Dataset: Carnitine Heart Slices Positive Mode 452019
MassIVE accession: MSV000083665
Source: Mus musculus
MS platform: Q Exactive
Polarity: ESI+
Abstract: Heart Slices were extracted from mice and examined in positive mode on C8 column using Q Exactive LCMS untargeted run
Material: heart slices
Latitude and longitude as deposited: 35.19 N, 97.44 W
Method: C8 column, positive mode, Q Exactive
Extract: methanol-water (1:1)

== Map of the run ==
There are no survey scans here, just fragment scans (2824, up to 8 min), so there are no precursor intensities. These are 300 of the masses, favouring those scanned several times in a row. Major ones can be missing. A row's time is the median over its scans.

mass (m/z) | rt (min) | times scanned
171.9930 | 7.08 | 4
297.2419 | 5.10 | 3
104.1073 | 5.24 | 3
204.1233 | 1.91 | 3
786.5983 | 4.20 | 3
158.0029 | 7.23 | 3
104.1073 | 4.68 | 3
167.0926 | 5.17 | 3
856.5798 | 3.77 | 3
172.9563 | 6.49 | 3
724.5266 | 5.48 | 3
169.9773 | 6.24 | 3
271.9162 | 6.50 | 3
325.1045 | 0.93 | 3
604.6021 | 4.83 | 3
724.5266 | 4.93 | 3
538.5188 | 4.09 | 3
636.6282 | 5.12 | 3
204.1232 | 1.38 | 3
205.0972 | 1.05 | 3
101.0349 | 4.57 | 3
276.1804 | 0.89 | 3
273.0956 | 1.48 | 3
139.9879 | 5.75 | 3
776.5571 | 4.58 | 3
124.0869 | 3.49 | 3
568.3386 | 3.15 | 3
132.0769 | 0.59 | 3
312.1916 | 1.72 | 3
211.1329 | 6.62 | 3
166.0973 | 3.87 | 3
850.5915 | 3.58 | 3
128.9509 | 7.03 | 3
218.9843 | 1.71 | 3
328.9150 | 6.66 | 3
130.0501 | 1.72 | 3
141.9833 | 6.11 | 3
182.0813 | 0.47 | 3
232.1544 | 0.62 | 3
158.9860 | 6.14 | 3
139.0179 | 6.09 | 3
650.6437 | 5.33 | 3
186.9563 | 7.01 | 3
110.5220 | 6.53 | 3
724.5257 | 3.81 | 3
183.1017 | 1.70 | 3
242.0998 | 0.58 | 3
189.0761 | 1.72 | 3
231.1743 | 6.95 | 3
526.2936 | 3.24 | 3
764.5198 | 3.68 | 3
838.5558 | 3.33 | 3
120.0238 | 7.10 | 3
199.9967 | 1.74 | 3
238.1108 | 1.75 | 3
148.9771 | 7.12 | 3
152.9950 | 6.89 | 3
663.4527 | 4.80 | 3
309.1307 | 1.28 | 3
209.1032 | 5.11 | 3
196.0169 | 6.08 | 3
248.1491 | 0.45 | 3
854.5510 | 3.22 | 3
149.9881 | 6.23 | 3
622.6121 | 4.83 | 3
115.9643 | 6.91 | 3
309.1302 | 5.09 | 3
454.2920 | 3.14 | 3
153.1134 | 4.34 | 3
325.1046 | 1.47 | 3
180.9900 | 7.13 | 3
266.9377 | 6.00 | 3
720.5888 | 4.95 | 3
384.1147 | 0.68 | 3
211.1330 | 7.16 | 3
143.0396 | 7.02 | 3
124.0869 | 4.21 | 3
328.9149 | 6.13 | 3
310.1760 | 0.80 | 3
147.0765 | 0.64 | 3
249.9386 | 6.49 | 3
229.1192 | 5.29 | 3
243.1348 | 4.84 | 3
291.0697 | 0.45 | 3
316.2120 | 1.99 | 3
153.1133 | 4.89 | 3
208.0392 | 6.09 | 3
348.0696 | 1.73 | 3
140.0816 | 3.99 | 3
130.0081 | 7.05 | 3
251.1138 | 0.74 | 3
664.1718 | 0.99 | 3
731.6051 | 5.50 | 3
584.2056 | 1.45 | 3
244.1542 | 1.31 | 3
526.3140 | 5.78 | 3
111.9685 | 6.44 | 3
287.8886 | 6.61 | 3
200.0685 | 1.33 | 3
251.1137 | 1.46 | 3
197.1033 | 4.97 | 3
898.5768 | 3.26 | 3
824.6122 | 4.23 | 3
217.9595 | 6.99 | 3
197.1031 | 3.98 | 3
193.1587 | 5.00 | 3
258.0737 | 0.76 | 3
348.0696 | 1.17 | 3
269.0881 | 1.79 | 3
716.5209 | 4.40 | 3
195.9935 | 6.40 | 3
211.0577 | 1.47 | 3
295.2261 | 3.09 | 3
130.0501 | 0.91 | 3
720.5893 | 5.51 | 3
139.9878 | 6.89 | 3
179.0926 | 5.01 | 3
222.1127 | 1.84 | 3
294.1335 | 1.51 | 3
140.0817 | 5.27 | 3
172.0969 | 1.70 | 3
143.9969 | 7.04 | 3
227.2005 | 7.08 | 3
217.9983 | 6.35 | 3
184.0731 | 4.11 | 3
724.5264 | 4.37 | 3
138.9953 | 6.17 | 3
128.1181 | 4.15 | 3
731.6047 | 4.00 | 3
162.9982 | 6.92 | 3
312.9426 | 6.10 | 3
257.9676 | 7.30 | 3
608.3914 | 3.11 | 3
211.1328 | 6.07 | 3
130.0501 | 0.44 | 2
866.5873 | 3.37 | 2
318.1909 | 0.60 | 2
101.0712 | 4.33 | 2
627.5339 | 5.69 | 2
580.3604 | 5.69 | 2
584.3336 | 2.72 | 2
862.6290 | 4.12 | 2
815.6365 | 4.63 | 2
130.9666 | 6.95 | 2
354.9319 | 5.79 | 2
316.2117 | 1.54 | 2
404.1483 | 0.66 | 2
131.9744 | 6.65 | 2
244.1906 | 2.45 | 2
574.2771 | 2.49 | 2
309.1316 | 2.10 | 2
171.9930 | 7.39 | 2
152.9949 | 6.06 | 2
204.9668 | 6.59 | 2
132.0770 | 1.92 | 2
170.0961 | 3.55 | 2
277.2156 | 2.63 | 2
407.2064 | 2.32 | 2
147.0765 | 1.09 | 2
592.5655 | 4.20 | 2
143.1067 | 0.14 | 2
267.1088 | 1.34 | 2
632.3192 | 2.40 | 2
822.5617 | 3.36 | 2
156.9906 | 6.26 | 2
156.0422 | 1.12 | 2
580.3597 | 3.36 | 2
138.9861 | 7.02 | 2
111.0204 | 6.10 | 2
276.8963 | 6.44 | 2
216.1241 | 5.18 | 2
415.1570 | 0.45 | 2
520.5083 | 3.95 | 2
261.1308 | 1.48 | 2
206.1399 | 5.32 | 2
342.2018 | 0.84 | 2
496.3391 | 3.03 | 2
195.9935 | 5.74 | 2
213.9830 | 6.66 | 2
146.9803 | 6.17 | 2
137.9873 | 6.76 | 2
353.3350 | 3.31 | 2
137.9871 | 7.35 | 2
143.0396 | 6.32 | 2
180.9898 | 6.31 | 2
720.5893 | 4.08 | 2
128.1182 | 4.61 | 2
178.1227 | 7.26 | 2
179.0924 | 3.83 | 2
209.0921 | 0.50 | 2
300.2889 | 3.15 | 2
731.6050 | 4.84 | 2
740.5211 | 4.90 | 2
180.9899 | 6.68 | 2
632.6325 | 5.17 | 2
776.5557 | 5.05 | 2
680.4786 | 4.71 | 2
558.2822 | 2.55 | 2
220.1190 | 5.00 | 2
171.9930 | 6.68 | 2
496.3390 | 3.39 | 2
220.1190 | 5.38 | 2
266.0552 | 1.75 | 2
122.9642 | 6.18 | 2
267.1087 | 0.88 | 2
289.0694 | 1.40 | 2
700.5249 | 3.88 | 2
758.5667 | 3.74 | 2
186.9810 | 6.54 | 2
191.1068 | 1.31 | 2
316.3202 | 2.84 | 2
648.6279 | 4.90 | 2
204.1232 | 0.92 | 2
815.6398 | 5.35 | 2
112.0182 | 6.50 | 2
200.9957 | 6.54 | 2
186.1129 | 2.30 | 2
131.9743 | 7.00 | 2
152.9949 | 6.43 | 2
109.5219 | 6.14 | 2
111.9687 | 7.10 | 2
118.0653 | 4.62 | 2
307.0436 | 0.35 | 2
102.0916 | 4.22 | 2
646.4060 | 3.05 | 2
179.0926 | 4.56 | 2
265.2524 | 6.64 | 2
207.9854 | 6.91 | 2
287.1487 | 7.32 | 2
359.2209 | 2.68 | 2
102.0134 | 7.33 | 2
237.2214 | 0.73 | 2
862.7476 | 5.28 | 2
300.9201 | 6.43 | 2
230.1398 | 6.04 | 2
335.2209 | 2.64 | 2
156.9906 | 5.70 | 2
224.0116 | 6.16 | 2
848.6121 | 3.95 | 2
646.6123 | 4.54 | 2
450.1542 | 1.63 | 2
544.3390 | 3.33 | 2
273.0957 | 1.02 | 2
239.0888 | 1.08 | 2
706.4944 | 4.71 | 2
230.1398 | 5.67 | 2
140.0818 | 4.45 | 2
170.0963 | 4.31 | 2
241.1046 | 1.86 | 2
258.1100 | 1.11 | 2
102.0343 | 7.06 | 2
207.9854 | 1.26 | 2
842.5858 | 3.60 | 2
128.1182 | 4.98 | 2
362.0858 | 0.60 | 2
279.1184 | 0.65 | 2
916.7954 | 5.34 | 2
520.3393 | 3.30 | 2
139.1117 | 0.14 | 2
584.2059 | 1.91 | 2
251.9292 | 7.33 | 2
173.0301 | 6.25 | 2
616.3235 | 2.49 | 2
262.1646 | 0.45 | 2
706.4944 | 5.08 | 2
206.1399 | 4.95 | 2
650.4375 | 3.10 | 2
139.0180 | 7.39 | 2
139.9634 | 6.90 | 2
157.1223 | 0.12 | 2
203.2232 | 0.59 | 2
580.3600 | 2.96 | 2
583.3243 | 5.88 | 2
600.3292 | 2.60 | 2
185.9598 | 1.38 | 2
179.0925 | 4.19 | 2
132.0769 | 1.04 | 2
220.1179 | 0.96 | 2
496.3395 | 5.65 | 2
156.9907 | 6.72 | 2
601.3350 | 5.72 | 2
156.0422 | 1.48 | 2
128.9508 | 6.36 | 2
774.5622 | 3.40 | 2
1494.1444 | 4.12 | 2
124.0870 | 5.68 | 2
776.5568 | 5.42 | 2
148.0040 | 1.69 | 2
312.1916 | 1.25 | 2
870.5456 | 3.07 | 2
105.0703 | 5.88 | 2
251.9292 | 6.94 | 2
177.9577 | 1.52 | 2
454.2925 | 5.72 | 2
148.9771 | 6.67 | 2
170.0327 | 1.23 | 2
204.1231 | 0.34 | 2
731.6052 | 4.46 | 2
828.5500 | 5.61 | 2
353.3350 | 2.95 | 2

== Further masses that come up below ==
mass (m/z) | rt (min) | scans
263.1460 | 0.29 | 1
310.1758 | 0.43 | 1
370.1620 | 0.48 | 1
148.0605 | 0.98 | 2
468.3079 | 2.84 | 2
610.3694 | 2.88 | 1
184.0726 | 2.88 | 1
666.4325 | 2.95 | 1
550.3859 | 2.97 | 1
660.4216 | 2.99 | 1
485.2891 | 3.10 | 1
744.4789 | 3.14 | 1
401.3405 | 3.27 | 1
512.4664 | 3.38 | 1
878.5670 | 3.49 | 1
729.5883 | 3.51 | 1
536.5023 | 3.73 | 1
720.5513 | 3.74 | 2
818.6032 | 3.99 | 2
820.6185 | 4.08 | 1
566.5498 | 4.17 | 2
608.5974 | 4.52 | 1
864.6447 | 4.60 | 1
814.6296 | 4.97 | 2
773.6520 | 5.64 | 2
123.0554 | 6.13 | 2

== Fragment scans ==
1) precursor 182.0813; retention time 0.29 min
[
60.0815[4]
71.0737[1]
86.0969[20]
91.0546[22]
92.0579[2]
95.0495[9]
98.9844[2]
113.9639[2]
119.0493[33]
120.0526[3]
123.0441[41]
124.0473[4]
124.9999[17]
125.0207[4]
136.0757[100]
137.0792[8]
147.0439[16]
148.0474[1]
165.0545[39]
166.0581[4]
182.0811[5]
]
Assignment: Tyrosine, C9H11NO3, [M+H]+, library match (level 2). SMILES NC(Cc1ccc(O)cc1)C(=O)O Stereochemistry is not determined.
Peak formulas, by exact mass: 91.0546 = C7H7+ (C2H5NO3 lost) | 95.0495 = C6H7O+ (C3H5NO2 lost) | 119.0493 = C8H7O+ (CH5NO2 lost) | 123.0441 = C7H7O2+ (C2H5NO lost) | 136.0757 = C8H10NO+ (CH2O2 lost) | 147.0439 = C9H7O2+ (H2O + NH3 lost) | 165.0545 = C9H9O3+ (NH3 lost) | 182.0811 = C9H12NO3+ precursor

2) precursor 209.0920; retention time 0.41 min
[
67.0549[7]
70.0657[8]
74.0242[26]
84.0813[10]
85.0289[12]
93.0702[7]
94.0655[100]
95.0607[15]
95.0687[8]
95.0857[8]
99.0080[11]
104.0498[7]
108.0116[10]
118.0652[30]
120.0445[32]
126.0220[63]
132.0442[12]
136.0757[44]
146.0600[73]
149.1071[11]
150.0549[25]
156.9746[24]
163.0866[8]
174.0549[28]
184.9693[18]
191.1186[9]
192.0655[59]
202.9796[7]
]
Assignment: [M+H]+ of C10H12N2O3. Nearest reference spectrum Kynurenine, Nc1ccccc1C(=O)CC(N)C(=O)O; the fit is partial, so an isomer is as likely. Compound class: Organic oxygen compounds > Organooxygen compounds.
Peak formulas, by exact mass: 74.0242 = C2H4NO2+ (C8H9NO lost) | 94.0655 = C6H8N+ (C4H5NO3 lost) | 99.0080 = C4H3O3+ (C6H10N2 lost) | 104.0498 = C7H6N+ (C3H7NO3 lost) | 118.0652 = C8H8N+ (C2H5NO3 lost) | 120.0445 = C7H6NO+ (C3H7NO2 lost) | 132.0442 = C8H6NO+ (C2H7NO2 lost) | 136.0757 = C8H10NO+ (C2H3NO2 lost) | 146.0600 = C9H8NO+ (CH5NO2 lost) | 150.0549 = C8H8NO2+ (C2H5NO lost) | 163.0866 = C9H11N2O+ (CH2O2 lost) | 174.0549 = C10H8NO2+ (H2O + NH3 lost) | 192.0655 = C10H10NO3+ (NH3 lost)

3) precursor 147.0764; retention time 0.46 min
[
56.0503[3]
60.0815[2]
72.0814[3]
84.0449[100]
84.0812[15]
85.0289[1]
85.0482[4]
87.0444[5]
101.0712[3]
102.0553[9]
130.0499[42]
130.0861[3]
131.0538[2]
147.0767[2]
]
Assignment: Level 2: Glutamine | C5H10N2O3 | [M+H]+ | C(=O)(O)C(N)CCC(=N)O. Compound class: Organic acids and derivatives / Carboxylic acids and derivatives.
Peak formulas, by exact mass: 56.0503 = C3H6N+ (C2H5NO3 lost) | 84.0449 = C4H6NO+ (CH5NO2 lost) | 85.0289 = C4H5O2+ (CH6N2O lost) | 101.0712 = C4H9N2O+ (CH2O2 lost) | 102.0553 = C4H8NO2+ (CH3NO lost) | 130.0499 = C5H8NO3+ (NH3 lost) | 147.0767 = C5H11N2O3+ precursor

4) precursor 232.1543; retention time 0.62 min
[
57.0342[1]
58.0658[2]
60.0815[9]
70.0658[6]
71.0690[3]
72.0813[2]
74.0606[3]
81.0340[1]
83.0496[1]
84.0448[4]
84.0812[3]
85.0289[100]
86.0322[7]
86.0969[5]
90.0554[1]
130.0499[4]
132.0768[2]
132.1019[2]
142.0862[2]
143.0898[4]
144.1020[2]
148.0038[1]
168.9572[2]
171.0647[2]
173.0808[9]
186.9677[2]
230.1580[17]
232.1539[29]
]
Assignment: [M+H]+ of CAR 4:0, C11H21NO4 (rule-based lipid annotation). The spectrum gives chain length, not branching or attachment site.
Peak formulas, by exact mass: 60.0815 = C3H10N+ (C8H12O4 lost) | 70.0658 = C4H8N+ (C7H14O4 lost) | 84.0448 = C4H6NO+ (C7H16O3 lost) | 85.0289 = C4H5O2+ (C7H17NO2 lost) | 86.0969 = C5H12N+ (C6H10O4 lost) | 173.0808 = C8H13O4+ (C3H9N lost) | 232.1539 = C11H22NO4+ precursor

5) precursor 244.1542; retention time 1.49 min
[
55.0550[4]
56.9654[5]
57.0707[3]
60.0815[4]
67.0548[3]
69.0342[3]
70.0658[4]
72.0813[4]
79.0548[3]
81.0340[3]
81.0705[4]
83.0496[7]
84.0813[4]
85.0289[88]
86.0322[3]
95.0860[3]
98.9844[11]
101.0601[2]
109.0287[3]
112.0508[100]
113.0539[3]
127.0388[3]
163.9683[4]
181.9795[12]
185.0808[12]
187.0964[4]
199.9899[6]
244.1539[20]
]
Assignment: Lipid: CAR 5:1 (C12H21NO4, [M+H]+).
Peak formulas, by exact mass: 55.0550 = C4H7+ (C8H15NO4 lost) | 60.0815 = C3H10N+ (C9H12O4 lost) | 72.0813 = C4H10N+ (C8H12O4 lost) | 81.0705 = C6H9+ (C6H13NO4 lost) | 83.0496 = C5H7O+ (C7H15NO3 lost) | 84.0813 = C5H10N+ (C7H12O4 lost) | 85.0289 = C4H5O2+ (C8H17NO2 lost) | 185.0808 = C9H13O4+ (C3H9N lost) | 244.1539 = C12H22NO4+ precursor

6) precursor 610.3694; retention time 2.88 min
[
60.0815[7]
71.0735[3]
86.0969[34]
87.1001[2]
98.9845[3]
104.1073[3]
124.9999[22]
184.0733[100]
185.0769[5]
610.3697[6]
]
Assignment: Tentatively the lipid PC 21:1;O2 (C29H56NO10P, [M+H]+). Confidence 0.97.
Peak formulas, by exact mass: 60.0815 = C3H10N+ | 86.0969 = C5H12N+ | 124.9999 = C2H6O4P+ | 610.3697 = C29H57NO10P+ precursor

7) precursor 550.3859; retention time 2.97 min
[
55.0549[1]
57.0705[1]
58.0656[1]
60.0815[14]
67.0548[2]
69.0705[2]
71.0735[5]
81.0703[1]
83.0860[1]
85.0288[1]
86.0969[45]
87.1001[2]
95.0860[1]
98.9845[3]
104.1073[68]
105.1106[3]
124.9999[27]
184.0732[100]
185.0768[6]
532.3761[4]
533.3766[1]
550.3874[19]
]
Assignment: LPC 20:1, C28H56NO7P, [M+H]+; lysophosphatidylcholine by its class-specific fragments.
Peak formulas, by exact mass: 60.0815 = C3H10N+ | 86.0969 = C5H12N+ | 104.1073 = C5H14NO+ | 124.9999 = C2H6O4P+ | 550.3874 = C28H57NO7P+ precursor

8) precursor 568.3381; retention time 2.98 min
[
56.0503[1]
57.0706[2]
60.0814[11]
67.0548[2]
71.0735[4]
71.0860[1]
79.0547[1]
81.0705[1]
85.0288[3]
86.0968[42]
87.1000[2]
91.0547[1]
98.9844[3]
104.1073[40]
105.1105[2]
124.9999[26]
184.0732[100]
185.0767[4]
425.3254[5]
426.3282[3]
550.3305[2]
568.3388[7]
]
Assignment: Lipid: LPC 22:6 (C30H50NO7P, [M+H]+).
Peak formulas, by exact mass: 60.0814 = C3H10N+ | 86.0968 = C5H12N+ | 104.1073 = C5H14NO+ | 124.9999 = C2H6O4P+ | 568.3388 = C30H51NO7P+ precursor

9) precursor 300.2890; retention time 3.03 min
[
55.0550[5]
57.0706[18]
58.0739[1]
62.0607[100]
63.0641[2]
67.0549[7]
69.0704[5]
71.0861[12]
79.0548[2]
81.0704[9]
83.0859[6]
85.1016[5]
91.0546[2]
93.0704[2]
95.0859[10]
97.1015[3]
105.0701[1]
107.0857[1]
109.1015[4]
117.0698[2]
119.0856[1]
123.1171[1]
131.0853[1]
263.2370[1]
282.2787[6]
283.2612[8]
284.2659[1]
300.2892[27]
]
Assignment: [M+H]+, C18H37NO2, CCCCCCCCCCCCCCCC(=O)NCCO, Palmitoylethanolamide [level 2] Lipid shorthand: NAE 16:0. Chain, branch and double-bond positions are not determined. Compound class: Organic acids and derivatives > Carboximidic acids and derivatives.
Peak formulas, by exact mass: 55.0550 = C4H7+ | 57.0706 = C4H9+ | 62.0607 = C2H8NO+ | 67.0549 = C5H7+ | 69.0704 = C5H9+ | 71.0861 = C5H11+ | 81.0704 = C6H9+ | 83.0859 = C6H11+ | 85.1016 = C6H13+ | 95.0859 = C7H11+ | 97.1015 = C7H13+ | 109.1015 = C8H13+ | 123.1171 = C9H15+ | 282.2787 = C18H36NO+ (H2O lost) | 300.2892 = C18H38NO2+ precursor

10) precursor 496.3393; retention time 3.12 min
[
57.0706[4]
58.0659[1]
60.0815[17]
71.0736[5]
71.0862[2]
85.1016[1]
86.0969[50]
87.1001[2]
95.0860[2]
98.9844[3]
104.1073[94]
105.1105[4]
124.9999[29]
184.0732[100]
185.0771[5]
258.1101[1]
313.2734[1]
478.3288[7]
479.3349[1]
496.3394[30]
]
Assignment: [M+H]+ of LPC 16:0, C24H50NO7P (rule-based lipid annotation).
Peak formulas, by exact mass: 60.0815 = C3H10N+ | 86.0969 = C5H12N+ | 104.1073 = C5H14NO+ | 124.9999 = C2H6O4P+ | 478.3288 = C24H49NO6P+ (H2O lost) | 496.3394 = C24H51NO7P+ precursor

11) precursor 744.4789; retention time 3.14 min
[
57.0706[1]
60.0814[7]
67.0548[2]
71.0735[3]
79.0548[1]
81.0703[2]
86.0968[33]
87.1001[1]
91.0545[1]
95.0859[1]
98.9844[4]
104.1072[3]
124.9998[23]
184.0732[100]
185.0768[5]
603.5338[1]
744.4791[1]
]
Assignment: Probably PS 33:3, C39H70NO10P, as [M+H]+. Confidence 0.90.
Peak formulas, by exact mass: 60.0814 = C3H10N+ | 86.0968 = C5H12N+ | 124.9998 = C2H6O4P+ | 744.4791 = C39H71NO10P+ precursor

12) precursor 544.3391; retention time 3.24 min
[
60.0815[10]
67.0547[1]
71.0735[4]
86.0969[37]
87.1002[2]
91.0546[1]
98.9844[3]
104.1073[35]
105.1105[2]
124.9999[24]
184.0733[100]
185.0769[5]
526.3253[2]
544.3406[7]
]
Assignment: lysophosphatidylcholine; LPC 20:4; C28H50NO7P; [M+H]+. The chain is known only by its carbons and double bonds.
Peak formulas, by exact mass: 60.0815 = C3H10N+ | 86.0969 = C5H12N+ | 104.1073 = C5H14NO+ | 124.9999 = C2H6O4P+ | 544.3406 = C28H51NO7P+ precursor

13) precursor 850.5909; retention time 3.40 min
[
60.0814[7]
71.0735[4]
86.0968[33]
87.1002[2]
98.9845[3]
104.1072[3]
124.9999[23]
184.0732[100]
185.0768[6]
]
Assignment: Tentatively the lipid PC 40:6;O (C48H84NO9P, [M+H]+). Confidence 0.68.
Peak formulas, by exact mass: 60.0814 = C3H10N+ | 86.0968 = C5H12N+ | 124.9999 = C2H6O4P+

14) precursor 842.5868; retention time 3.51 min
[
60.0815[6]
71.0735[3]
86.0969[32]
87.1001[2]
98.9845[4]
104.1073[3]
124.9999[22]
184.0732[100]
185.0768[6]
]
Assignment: Tentatively the lipid PC 38:4;O2 (C46H84NO10P, [M+H]+). Confidence 0.69.
Peak formulas, by exact mass: 60.0815 = C3H10N+ | 86.0969 = C5H12N+ | 124.9999 = C2H6O4P+

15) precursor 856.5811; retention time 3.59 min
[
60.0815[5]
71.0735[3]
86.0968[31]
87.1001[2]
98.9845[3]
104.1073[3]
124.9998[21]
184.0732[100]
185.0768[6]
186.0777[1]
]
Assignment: phosphatidylcholine; PC 42:9; C50H82NO8P; [M+H]+. Only the total of carbons and double bonds is known.
Peak formulas, by exact mass: 60.0815 = C3H10N+ | 86.0968 = C5H12N+ | 124.9998 = C2H6O4P+

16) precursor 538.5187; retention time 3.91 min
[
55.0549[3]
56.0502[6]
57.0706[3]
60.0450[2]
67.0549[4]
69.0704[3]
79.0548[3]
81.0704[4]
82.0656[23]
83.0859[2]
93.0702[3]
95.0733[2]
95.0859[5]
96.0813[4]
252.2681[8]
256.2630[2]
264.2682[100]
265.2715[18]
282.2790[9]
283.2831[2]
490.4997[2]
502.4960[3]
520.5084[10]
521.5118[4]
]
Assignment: [M+H]+ of Cer 18:1;O2/16:0, C34H67NO3 (rule-based lipid annotation). Double-bond positions are not determined.
Peak formulas, by exact mass: 56.0502 = C3H6N+ | 82.0656 = C5H8N+ | 95.0859 = C7H11+ | 96.0813 = C6H10N+ | 252.2681 = C17H34N+ | 264.2682 = C18H34N+ | 282.2790 = C18H36NO+ | 520.5084 = C34H66NO2+ (H2O lost)

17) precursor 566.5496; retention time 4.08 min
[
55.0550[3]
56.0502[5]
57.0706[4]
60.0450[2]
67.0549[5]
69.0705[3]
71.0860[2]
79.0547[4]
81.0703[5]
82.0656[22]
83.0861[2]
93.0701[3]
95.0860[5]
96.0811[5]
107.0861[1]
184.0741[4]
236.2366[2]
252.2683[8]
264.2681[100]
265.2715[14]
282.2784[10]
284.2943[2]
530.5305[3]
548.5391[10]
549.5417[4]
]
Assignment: Level 3: Cer 18:1;O2/18:0 | C36H71NO3 | [M+H]+.
Peak formulas, by exact mass: 56.0502 = C3H6N+ | 67.0549 = C5H7+ | 81.0703 = C6H9+ | 82.0656 = C5H8N+ | 95.0860 = C7H11+ | 96.0811 = C6H10N+ | 252.2683 = C17H34N+ | 264.2681 = C18H34N+ | 548.5391 = C36H70NO2+ (H2O lost)

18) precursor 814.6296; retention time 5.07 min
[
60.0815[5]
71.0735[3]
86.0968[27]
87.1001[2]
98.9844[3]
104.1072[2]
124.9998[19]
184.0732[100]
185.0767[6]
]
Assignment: phosphatidylcholine; PC 38:2; C46H88NO8P; [M+H]+. Sum composition; the individual chains are not resolved.
Peak formulas, by exact mass: 60.0815 = C3H10N+ | 86.0968 = C5H12N+ | 124.9998 = C2H6O4P+

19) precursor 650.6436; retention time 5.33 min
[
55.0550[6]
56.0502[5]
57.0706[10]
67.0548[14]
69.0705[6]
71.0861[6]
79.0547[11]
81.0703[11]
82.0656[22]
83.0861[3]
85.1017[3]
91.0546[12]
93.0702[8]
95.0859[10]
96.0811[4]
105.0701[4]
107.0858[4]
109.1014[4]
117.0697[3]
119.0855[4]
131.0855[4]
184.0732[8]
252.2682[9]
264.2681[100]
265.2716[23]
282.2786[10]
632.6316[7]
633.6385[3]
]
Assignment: Level 3: Cer 18:1;O2/24:0 | C42H83NO3 | [M+H]+.
Peak formulas, by exact mass: 55.0550 = C4H7+ | 56.0502 = C3H6N+ | 57.0706 = C4H9+ | 67.0548 = C5H7+ | 69.0705 = C5H9+ | 71.0861 = C5H11+ | 79.0547 = C6H7+ | 81.0703 = C6H9+ | 82.0656 = C5H8N+ | 91.0546 = C7H7+ | 93.0702 = C7H9+ | 95.0859 = C7H11+ | 96.0811 = C6H10N+ | 105.0701 = C8H9+ | 252.2682 = C17H34N+ | 264.2681 = C18H34N+ | 282.2786 = C18H36NO+

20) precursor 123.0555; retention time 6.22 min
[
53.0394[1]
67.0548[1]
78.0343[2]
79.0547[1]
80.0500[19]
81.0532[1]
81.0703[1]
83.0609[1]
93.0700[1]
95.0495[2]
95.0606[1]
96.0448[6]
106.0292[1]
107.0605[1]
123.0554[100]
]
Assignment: [M+H]+ of Nicotinamide (C6H6N2O); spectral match. NC(=O)c1cccnc1 The spectrum does not separate it from Isonicotinamide (NC(=O)c1ccncc1).
Peak formulas, by exact mass: 53.0394 = C4H5+ (C2H2N2O lost) | 78.0343 = C5H4N+ (CH3NO lost) | 80.0500 = C5H6N+ (HNCO lost) | 96.0448 = C5H6NO+ (HCN lost) | 106.0292 = C6H4NO+ (NH3 lost) | 123.0554 = C6H7N2O+ precursor

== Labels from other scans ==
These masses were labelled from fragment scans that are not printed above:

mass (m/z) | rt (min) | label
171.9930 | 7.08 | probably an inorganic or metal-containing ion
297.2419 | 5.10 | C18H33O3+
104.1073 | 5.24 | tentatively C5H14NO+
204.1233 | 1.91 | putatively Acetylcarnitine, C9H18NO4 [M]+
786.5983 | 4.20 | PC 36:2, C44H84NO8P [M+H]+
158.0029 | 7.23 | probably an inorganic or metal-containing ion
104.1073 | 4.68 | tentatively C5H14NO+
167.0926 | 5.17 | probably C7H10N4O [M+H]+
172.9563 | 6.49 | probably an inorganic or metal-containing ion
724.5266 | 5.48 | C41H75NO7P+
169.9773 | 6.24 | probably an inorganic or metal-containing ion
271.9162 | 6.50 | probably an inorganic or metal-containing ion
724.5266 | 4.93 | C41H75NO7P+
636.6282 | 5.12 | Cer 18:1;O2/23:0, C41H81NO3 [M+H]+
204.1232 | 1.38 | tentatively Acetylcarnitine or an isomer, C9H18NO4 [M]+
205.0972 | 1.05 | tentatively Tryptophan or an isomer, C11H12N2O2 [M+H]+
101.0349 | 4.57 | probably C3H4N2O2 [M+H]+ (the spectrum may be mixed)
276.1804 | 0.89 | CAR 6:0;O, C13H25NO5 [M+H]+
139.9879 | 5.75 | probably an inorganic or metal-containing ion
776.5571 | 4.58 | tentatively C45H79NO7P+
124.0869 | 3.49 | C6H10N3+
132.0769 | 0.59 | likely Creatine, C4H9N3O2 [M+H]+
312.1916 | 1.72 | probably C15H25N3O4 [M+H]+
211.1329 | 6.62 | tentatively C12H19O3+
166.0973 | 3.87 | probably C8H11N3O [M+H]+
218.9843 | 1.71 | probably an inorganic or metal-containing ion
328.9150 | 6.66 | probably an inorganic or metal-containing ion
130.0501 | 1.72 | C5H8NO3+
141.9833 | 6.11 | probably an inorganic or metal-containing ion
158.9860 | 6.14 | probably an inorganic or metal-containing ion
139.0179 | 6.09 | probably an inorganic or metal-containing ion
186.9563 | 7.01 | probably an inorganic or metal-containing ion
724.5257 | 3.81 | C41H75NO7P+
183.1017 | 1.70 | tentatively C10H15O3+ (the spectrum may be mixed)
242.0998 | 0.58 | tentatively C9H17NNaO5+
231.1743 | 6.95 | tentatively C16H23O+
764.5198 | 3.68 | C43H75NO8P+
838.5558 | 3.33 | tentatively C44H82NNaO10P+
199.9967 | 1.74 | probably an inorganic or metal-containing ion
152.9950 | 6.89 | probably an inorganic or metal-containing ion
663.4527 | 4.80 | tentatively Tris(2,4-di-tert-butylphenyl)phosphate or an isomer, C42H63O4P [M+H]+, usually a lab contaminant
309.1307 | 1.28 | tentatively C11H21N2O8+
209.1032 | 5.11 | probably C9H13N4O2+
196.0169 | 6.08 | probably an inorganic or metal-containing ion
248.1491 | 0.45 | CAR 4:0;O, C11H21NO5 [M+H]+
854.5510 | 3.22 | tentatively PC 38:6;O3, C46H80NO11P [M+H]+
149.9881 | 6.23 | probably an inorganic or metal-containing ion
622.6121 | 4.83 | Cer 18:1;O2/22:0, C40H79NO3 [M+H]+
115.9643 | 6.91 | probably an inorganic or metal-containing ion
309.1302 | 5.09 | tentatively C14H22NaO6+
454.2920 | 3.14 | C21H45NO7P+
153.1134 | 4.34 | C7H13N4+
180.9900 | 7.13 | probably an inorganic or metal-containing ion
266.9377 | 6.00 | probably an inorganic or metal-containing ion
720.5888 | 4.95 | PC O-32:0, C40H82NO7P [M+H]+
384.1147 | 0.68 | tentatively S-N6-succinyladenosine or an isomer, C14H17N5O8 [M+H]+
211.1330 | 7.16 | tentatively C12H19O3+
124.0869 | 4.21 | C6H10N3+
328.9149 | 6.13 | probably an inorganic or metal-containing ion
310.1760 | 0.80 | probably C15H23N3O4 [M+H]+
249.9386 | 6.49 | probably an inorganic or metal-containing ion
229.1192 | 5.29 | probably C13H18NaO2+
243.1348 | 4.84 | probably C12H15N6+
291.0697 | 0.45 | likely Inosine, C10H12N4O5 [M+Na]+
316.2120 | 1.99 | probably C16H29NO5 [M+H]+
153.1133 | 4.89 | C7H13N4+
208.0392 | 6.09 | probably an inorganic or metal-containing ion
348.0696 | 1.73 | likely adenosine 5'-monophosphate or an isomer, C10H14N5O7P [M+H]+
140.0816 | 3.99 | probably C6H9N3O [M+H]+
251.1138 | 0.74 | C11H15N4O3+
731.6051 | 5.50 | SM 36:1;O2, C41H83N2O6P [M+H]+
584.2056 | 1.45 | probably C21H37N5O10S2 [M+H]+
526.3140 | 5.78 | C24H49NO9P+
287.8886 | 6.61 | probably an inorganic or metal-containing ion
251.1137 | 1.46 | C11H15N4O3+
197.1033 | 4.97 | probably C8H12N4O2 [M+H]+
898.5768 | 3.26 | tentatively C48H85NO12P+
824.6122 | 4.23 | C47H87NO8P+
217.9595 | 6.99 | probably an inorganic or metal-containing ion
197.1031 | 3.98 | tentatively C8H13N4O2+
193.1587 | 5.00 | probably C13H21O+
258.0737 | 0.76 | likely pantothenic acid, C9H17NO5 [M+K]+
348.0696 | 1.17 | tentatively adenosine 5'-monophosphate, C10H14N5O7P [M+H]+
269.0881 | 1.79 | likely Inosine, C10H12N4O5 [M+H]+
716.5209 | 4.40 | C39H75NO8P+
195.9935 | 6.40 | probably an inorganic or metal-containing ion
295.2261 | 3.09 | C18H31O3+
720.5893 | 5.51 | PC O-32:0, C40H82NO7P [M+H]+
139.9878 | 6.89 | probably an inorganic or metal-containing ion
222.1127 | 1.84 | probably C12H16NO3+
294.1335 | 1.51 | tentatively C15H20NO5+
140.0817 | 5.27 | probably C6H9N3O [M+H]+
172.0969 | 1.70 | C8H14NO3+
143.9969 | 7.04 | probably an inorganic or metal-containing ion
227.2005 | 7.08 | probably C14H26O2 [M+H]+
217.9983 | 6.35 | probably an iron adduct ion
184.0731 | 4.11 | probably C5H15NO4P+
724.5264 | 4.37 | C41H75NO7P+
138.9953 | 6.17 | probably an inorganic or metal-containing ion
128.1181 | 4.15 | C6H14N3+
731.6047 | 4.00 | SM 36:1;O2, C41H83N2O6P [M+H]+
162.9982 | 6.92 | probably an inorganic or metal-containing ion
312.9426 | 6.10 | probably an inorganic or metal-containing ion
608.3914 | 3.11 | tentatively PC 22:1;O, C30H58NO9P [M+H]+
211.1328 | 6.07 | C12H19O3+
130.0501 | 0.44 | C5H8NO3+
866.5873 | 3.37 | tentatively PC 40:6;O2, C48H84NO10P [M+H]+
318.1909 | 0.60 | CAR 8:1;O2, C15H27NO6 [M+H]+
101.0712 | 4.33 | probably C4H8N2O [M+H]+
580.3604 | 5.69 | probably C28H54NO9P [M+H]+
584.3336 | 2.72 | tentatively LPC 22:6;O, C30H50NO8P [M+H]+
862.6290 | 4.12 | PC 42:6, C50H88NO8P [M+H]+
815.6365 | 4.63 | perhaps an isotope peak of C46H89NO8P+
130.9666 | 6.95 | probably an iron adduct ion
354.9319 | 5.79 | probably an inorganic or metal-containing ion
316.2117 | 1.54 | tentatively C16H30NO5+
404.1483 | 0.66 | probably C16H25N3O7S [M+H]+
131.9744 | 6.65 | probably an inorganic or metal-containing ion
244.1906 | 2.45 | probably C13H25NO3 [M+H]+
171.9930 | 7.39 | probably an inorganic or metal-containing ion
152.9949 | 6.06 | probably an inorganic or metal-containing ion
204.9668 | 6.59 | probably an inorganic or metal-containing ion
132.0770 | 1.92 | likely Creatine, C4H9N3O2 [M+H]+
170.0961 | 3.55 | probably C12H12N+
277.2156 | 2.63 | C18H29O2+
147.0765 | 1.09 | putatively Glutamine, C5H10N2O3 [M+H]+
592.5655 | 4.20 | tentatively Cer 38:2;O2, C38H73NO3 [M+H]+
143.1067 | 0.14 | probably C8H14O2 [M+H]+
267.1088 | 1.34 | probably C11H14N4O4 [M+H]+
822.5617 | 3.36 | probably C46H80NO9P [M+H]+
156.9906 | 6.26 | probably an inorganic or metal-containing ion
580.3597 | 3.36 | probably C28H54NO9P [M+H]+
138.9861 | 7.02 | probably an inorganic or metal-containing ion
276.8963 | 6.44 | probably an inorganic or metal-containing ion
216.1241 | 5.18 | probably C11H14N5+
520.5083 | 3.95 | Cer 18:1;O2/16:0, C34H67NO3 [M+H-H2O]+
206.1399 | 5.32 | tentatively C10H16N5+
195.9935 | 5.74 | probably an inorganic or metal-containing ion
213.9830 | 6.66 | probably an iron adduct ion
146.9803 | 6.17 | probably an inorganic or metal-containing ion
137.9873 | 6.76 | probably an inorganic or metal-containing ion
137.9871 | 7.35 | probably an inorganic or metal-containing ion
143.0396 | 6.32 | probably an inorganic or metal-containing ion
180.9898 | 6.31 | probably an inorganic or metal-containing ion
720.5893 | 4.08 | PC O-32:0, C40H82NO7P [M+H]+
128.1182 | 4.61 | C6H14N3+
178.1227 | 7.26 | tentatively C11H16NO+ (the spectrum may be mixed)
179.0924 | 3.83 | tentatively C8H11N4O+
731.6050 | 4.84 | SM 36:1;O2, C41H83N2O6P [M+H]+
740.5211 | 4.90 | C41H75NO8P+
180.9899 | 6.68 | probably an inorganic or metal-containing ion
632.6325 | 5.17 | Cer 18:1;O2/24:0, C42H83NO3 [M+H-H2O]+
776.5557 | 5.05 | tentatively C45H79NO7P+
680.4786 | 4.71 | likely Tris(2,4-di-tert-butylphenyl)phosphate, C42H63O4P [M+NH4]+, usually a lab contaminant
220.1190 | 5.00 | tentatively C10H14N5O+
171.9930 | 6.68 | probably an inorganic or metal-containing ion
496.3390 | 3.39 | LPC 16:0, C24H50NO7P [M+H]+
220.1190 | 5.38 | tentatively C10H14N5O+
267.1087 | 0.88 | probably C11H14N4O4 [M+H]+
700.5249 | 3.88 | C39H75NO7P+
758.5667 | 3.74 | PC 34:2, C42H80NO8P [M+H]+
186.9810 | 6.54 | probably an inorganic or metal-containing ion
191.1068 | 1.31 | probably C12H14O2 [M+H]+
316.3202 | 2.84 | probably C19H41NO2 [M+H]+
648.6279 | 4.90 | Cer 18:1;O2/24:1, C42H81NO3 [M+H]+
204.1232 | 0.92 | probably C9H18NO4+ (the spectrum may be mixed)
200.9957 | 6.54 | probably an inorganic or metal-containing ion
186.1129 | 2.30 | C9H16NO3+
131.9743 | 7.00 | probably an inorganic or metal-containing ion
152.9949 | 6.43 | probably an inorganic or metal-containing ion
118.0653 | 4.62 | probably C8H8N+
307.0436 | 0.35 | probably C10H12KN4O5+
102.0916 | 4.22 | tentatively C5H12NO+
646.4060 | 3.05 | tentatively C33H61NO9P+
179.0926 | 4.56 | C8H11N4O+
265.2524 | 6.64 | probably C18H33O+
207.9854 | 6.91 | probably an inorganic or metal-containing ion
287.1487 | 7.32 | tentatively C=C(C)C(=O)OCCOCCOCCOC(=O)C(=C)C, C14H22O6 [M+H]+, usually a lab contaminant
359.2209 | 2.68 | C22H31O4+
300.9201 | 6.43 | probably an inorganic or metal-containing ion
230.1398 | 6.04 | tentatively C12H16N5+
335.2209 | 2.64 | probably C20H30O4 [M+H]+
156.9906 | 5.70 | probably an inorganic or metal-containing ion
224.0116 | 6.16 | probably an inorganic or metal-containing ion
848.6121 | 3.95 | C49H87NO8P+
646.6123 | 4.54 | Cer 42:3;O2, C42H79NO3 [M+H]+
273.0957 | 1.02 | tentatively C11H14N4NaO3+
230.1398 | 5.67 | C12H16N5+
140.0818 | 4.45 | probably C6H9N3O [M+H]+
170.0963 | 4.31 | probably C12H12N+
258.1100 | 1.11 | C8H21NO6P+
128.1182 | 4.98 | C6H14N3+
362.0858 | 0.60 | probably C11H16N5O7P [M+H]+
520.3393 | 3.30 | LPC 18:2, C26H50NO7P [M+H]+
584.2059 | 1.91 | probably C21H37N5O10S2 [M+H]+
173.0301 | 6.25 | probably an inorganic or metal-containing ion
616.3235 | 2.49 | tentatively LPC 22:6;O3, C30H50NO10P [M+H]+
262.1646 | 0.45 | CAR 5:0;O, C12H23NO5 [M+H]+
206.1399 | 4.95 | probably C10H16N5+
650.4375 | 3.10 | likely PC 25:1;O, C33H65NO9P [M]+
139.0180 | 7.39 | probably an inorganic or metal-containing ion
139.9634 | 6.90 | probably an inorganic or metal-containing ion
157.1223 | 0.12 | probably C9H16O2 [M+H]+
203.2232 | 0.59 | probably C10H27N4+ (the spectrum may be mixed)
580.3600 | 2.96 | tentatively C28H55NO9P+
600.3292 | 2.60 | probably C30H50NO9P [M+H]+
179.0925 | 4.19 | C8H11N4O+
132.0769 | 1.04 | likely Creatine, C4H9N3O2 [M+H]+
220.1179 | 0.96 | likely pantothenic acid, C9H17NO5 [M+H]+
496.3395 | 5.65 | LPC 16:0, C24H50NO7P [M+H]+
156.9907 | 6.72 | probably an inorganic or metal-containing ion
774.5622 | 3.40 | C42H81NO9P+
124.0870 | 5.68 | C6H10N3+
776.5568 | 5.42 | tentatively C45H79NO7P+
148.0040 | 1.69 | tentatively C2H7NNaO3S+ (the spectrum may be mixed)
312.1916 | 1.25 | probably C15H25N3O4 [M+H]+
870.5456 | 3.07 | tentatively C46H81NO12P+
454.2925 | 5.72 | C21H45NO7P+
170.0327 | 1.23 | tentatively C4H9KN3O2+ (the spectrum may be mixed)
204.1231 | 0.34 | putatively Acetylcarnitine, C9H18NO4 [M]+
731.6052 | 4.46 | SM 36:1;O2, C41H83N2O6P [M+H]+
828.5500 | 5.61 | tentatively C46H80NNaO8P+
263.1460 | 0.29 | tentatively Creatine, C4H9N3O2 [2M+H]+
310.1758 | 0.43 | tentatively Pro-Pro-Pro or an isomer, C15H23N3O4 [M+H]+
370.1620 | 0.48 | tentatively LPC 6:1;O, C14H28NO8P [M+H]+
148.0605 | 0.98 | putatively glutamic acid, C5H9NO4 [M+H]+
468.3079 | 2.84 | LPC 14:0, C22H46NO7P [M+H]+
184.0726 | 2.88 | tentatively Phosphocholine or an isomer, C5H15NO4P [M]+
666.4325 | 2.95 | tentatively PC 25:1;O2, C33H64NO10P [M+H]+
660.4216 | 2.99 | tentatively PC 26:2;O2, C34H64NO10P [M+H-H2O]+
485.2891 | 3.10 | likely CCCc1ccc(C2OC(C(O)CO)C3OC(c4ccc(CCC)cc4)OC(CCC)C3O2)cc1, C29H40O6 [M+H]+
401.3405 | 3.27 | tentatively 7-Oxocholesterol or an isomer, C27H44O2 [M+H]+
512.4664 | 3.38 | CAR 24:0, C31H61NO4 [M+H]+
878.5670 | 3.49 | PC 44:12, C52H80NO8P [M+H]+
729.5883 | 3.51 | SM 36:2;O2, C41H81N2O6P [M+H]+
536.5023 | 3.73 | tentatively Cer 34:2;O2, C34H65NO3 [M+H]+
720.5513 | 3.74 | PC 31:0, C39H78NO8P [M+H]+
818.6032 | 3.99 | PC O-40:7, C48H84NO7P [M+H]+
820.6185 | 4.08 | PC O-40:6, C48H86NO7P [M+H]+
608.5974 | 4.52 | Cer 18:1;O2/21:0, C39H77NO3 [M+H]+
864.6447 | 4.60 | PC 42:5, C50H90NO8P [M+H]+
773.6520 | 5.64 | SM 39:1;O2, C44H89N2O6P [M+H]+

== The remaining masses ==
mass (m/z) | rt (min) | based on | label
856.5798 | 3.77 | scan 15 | PC 42:9, C50H82NO8P [M+H]+
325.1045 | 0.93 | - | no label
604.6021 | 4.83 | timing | probably [M+H-H2O]+ of the molecule that gives 622.6121 (Cer 18:1;O2/22:0)
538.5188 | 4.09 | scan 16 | Cer 18:1;O2/16:0, C34H67NO3 [M+H]+
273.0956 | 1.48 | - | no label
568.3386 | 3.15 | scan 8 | LPC 22:6, C30H50NO7P [M+H]+
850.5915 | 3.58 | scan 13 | tentatively PC 40:6;O, C48H84NO9P [M+H]+
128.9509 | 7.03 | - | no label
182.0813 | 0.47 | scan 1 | putatively Tyrosine, C9H11NO3 [M+H]+
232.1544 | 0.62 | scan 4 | CAR 4:0, C11H21NO4 [M+H]+
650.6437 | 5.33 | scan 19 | Cer 18:1;O2/24:0, C42H83NO3 [M+H]+
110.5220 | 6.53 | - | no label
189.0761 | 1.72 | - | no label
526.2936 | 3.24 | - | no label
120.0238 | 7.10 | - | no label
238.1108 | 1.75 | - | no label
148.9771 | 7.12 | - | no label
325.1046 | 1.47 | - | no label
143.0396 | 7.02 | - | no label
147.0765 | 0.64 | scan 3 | putatively Glutamine, C5H10N2O3 [M+H]+
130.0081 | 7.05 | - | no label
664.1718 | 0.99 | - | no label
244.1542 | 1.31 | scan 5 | CAR 5:1, C12H21NO4 [M+H]+
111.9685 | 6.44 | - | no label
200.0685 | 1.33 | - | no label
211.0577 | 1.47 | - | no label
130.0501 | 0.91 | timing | probably [M+H-H2O]+ of the molecule that gives 148.0605 (putatively glutamic acid)
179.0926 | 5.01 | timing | probably [M+H-H2O]+ of the molecule that gives 197.1033 (C8H12N4O2)
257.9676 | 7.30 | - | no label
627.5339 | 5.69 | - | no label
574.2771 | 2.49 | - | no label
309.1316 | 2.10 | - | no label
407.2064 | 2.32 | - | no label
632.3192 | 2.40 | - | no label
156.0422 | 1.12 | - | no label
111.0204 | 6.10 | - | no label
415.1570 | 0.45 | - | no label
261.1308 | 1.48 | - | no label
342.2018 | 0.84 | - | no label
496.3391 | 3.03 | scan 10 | LPC 16:0, C24H50NO7P [M+H]+
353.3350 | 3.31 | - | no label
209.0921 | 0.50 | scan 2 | tentatively Kynurenine or an isomer, C10H12N2O3 [M+H]+
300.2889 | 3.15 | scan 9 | putatively Palmitoylethanolamide or an isomer, C18H37NO2 [M+H]+
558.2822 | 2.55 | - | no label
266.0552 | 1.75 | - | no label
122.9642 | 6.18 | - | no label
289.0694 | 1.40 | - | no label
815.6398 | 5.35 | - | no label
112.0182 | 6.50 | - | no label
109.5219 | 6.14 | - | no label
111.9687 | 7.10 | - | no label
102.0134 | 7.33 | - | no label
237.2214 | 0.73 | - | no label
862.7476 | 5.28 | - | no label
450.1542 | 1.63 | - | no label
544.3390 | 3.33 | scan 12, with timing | LPC 20:4, C28H50NO7P [M+H]+, though it may just be [M+H-2H2O]+ of the molecule that gives 580.3597 (C28H54NO9P)
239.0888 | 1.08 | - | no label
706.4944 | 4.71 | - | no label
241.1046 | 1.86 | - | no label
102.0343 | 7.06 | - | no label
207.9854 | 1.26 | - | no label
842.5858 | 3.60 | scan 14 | tentatively PC 38:4;O2, C46H84NO10P [M+H]+
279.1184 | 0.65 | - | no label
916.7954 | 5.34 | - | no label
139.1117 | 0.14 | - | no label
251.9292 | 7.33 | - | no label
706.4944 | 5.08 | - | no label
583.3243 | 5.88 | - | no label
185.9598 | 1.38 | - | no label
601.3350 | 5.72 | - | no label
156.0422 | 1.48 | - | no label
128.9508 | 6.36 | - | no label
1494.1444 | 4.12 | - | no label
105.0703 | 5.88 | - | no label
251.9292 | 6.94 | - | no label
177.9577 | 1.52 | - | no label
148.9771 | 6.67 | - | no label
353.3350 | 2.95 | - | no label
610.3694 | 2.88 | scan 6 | tentatively PC 21:1;O2, C29H56NO10P [M+H]+
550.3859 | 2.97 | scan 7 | LPC 20:1, C28H56NO7P [M+H]+
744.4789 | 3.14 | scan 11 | likely PS 33:3, C39H70NO10P [M+H]+
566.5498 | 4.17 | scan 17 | Cer 18:1;O2/18:0, C36H71NO3 [M+H]+
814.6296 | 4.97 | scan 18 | PC 38:2, C46H88NO8P [M+H]+
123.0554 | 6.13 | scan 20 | putatively Nicotinamide or an isomer, C6H6N2O [M+H]+

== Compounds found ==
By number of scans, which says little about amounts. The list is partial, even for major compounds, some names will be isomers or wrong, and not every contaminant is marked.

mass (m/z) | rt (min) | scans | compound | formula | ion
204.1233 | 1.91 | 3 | putatively Acetylcarnitine | C9H18NO4 | [M]+
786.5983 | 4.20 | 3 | PC 36:2 | C44H84NO8P | [M+H]+
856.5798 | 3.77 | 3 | PC 42:9 | C50H82NO8P | [M+H]+
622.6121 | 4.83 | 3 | Cer 18:1;O2/22:0 | C40H79NO3 | [M+H]+
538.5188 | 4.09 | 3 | Cer 18:1;O2/16:0 | C34H67NO3 | [M+H]+
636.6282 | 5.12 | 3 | Cer 18:1;O2/23:0 | C41H81NO3 | [M+H]+
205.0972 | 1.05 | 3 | tentatively Tryptophan or an isomer | C11H12N2O2 | [M+H]+
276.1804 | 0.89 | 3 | CAR 6:0;O | C13H25NO5 | [M+H]+
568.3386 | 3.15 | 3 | LPC 22:6 | C30H50NO7P | [M+H]+
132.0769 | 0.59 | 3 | likely Creatine | C4H9N3O2 | [M+H]+
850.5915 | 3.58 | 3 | tentatively PC 40:6;O | C48H84NO9P | [M+H]+
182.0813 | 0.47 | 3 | putatively Tyrosine | C9H11NO3 | [M+H]+
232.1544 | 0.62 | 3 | CAR 4:0 | C11H21NO4 | [M+H]+
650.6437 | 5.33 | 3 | Cer 18:1;O2/24:0 | C42H83NO3 | [M+H]+
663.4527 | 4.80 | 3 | tentatively Tris(2,4-di-tert-butylphenyl)phosphate or an isomer, usually a lab contaminant | C42H63O4P | [M+H]+
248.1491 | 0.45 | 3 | CAR 4:0;O | C11H21NO5 | [M+H]+
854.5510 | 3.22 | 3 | tentatively PC 38:6;O3 | C46H80NO11P | [M+H]+
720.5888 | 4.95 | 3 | PC O-32:0 | C40H82NO7P | [M+H]+
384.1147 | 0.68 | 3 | tentatively S-N6-succinyladenosine or an isomer | C14H17N5O8 | [M+H]+
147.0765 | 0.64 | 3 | putatively Glutamine | C5H10N2O3 | [M+H]+
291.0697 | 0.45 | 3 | likely Inosine | C10H12N4O5 | [M+Na]+
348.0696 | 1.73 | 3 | likely adenosine 5'-monophosphate or an isomer | C10H14N5O7P | [M+H]+
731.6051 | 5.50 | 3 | SM 36:1;O2 | C41H83N2O6P | [M+H]+
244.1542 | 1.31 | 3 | CAR 5:1 | C12H21NO4 | [M+H]+
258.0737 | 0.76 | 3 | likely pantothenic acid | C9H17NO5 | [M+K]+
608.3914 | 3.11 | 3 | tentatively PC 22:1;O | C30H58NO9P | [M+H]+
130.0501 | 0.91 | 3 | putatively glutamic acid | C5H9NO4 | probably [M+H-H2O]+
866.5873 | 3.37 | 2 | tentatively PC 40:6;O2 | C48H84NO10P | [M+H]+
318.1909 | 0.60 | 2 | CAR 8:1;O2 | C15H27NO6 | [M+H]+
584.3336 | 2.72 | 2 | tentatively LPC 22:6;O | C30H50NO8P | [M+H]+
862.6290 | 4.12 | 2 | PC 42:6 | C50H88NO8P | [M+H]+
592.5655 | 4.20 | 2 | tentatively Cer 38:2;O2 | C38H73NO3 | [M+H]+
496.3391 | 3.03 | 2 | LPC 16:0 | C24H50NO7P | [M+H]+
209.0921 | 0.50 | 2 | tentatively Kynurenine or an isomer | C10H12N2O3 | [M+H]+
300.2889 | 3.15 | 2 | putatively Palmitoylethanolamide or an isomer | C18H37NO2 | [M+H]+
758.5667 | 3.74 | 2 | PC 34:2 | C42H80NO8P | [M+H]+
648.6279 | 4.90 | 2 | Cer 18:1;O2/24:1 | C42H81NO3 | [M+H]+
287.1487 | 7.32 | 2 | tentatively C=C(C)C(=O)OCCOCCOCCOC(=O)C(=C)C, usually a lab contaminant | C14H22O6 | [M+H]+
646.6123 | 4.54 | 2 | Cer 42:3;O2 | C42H79NO3 | [M+H]+
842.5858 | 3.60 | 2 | tentatively PC 38:4;O2 | C46H84NO10P | [M+H]+
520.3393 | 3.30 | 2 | LPC 18:2 | C26H50NO7P | [M+H]+
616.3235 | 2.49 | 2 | tentatively LPC 22:6;O3 | C30H50NO10P | [M+H]+
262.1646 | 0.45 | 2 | CAR 5:0;O | C12H23NO5 | [M+H]+
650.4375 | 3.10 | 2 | likely PC 25:1;O | C33H65NO9P | [M]+
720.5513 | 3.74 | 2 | PC 31:0 | C39H78NO8P | [M+H]+
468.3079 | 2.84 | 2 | LPC 14:0 | C22H46NO7P | [M+H]+
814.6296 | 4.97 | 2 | PC 38:2 | C46H88NO8P | [M+H]+
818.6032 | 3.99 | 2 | PC O-40:7 | C48H84NO7P | [M+H]+
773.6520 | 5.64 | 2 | SM 39:1;O2 | C44H89N2O6P | [M+H]+
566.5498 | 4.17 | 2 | Cer 18:1;O2/18:0 | C36H71NO3 | [M+H]+
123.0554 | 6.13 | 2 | putatively Nicotinamide or an isomer | C6H6N2O | [M+H]+
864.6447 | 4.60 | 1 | PC 42:5 | C50H90NO8P | [M+H]+
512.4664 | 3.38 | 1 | CAR 24:0 | C31H61NO4 | [M+H]+
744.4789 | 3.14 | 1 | likely PS 33:3 | C39H70NO10P | [M+H]+
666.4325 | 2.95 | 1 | tentatively PC 25:1;O2 | C33H64NO10P | [M+H]+
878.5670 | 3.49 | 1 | PC 44:12 | C52H80NO8P | [M+H]+
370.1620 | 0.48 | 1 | tentatively LPC 6:1;O | C14H28NO8P | [M+H]+
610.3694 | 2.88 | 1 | tentatively PC 21:1;O2 | C29H56NO10P | [M+H]+
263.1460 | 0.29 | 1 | tentatively Creatine | C4H9N3O2 | [2M+H]+
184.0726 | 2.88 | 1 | tentatively Phosphocholine or an isomer | C5H15NO4P | [M]+
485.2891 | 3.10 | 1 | likely CCCc1ccc(C2OC(C(O)CO)C3OC(c4ccc(CCC)cc4)OC(CCC)C3O2)cc1 | C29H40O6 | [M+H]+
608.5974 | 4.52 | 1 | Cer 18:1;O2/21:0 | C39H77NO3 | [M+H]+
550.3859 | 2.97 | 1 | LPC 20:1 | C28H56NO7P | [M+H]+
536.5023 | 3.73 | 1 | tentatively Cer 34:2;O2 | C34H65NO3 | [M+H]+
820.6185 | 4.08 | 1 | PC O-40:6 | C48H86NO7P | [M+H]+
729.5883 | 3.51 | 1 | SM 36:2;O2 | C41H81N2O6P | [M+H]+
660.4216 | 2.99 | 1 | tentatively PC 26:2;O2 | C34H64NO10P | [M+H-H2O]+
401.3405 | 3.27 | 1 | tentatively 7-Oxocholesterol or an isomer | C27H44O2 | [M+H]+
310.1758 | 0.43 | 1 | tentatively Pro-Pro-Pro or an isomer | C15H23N3O4 | [M+H]+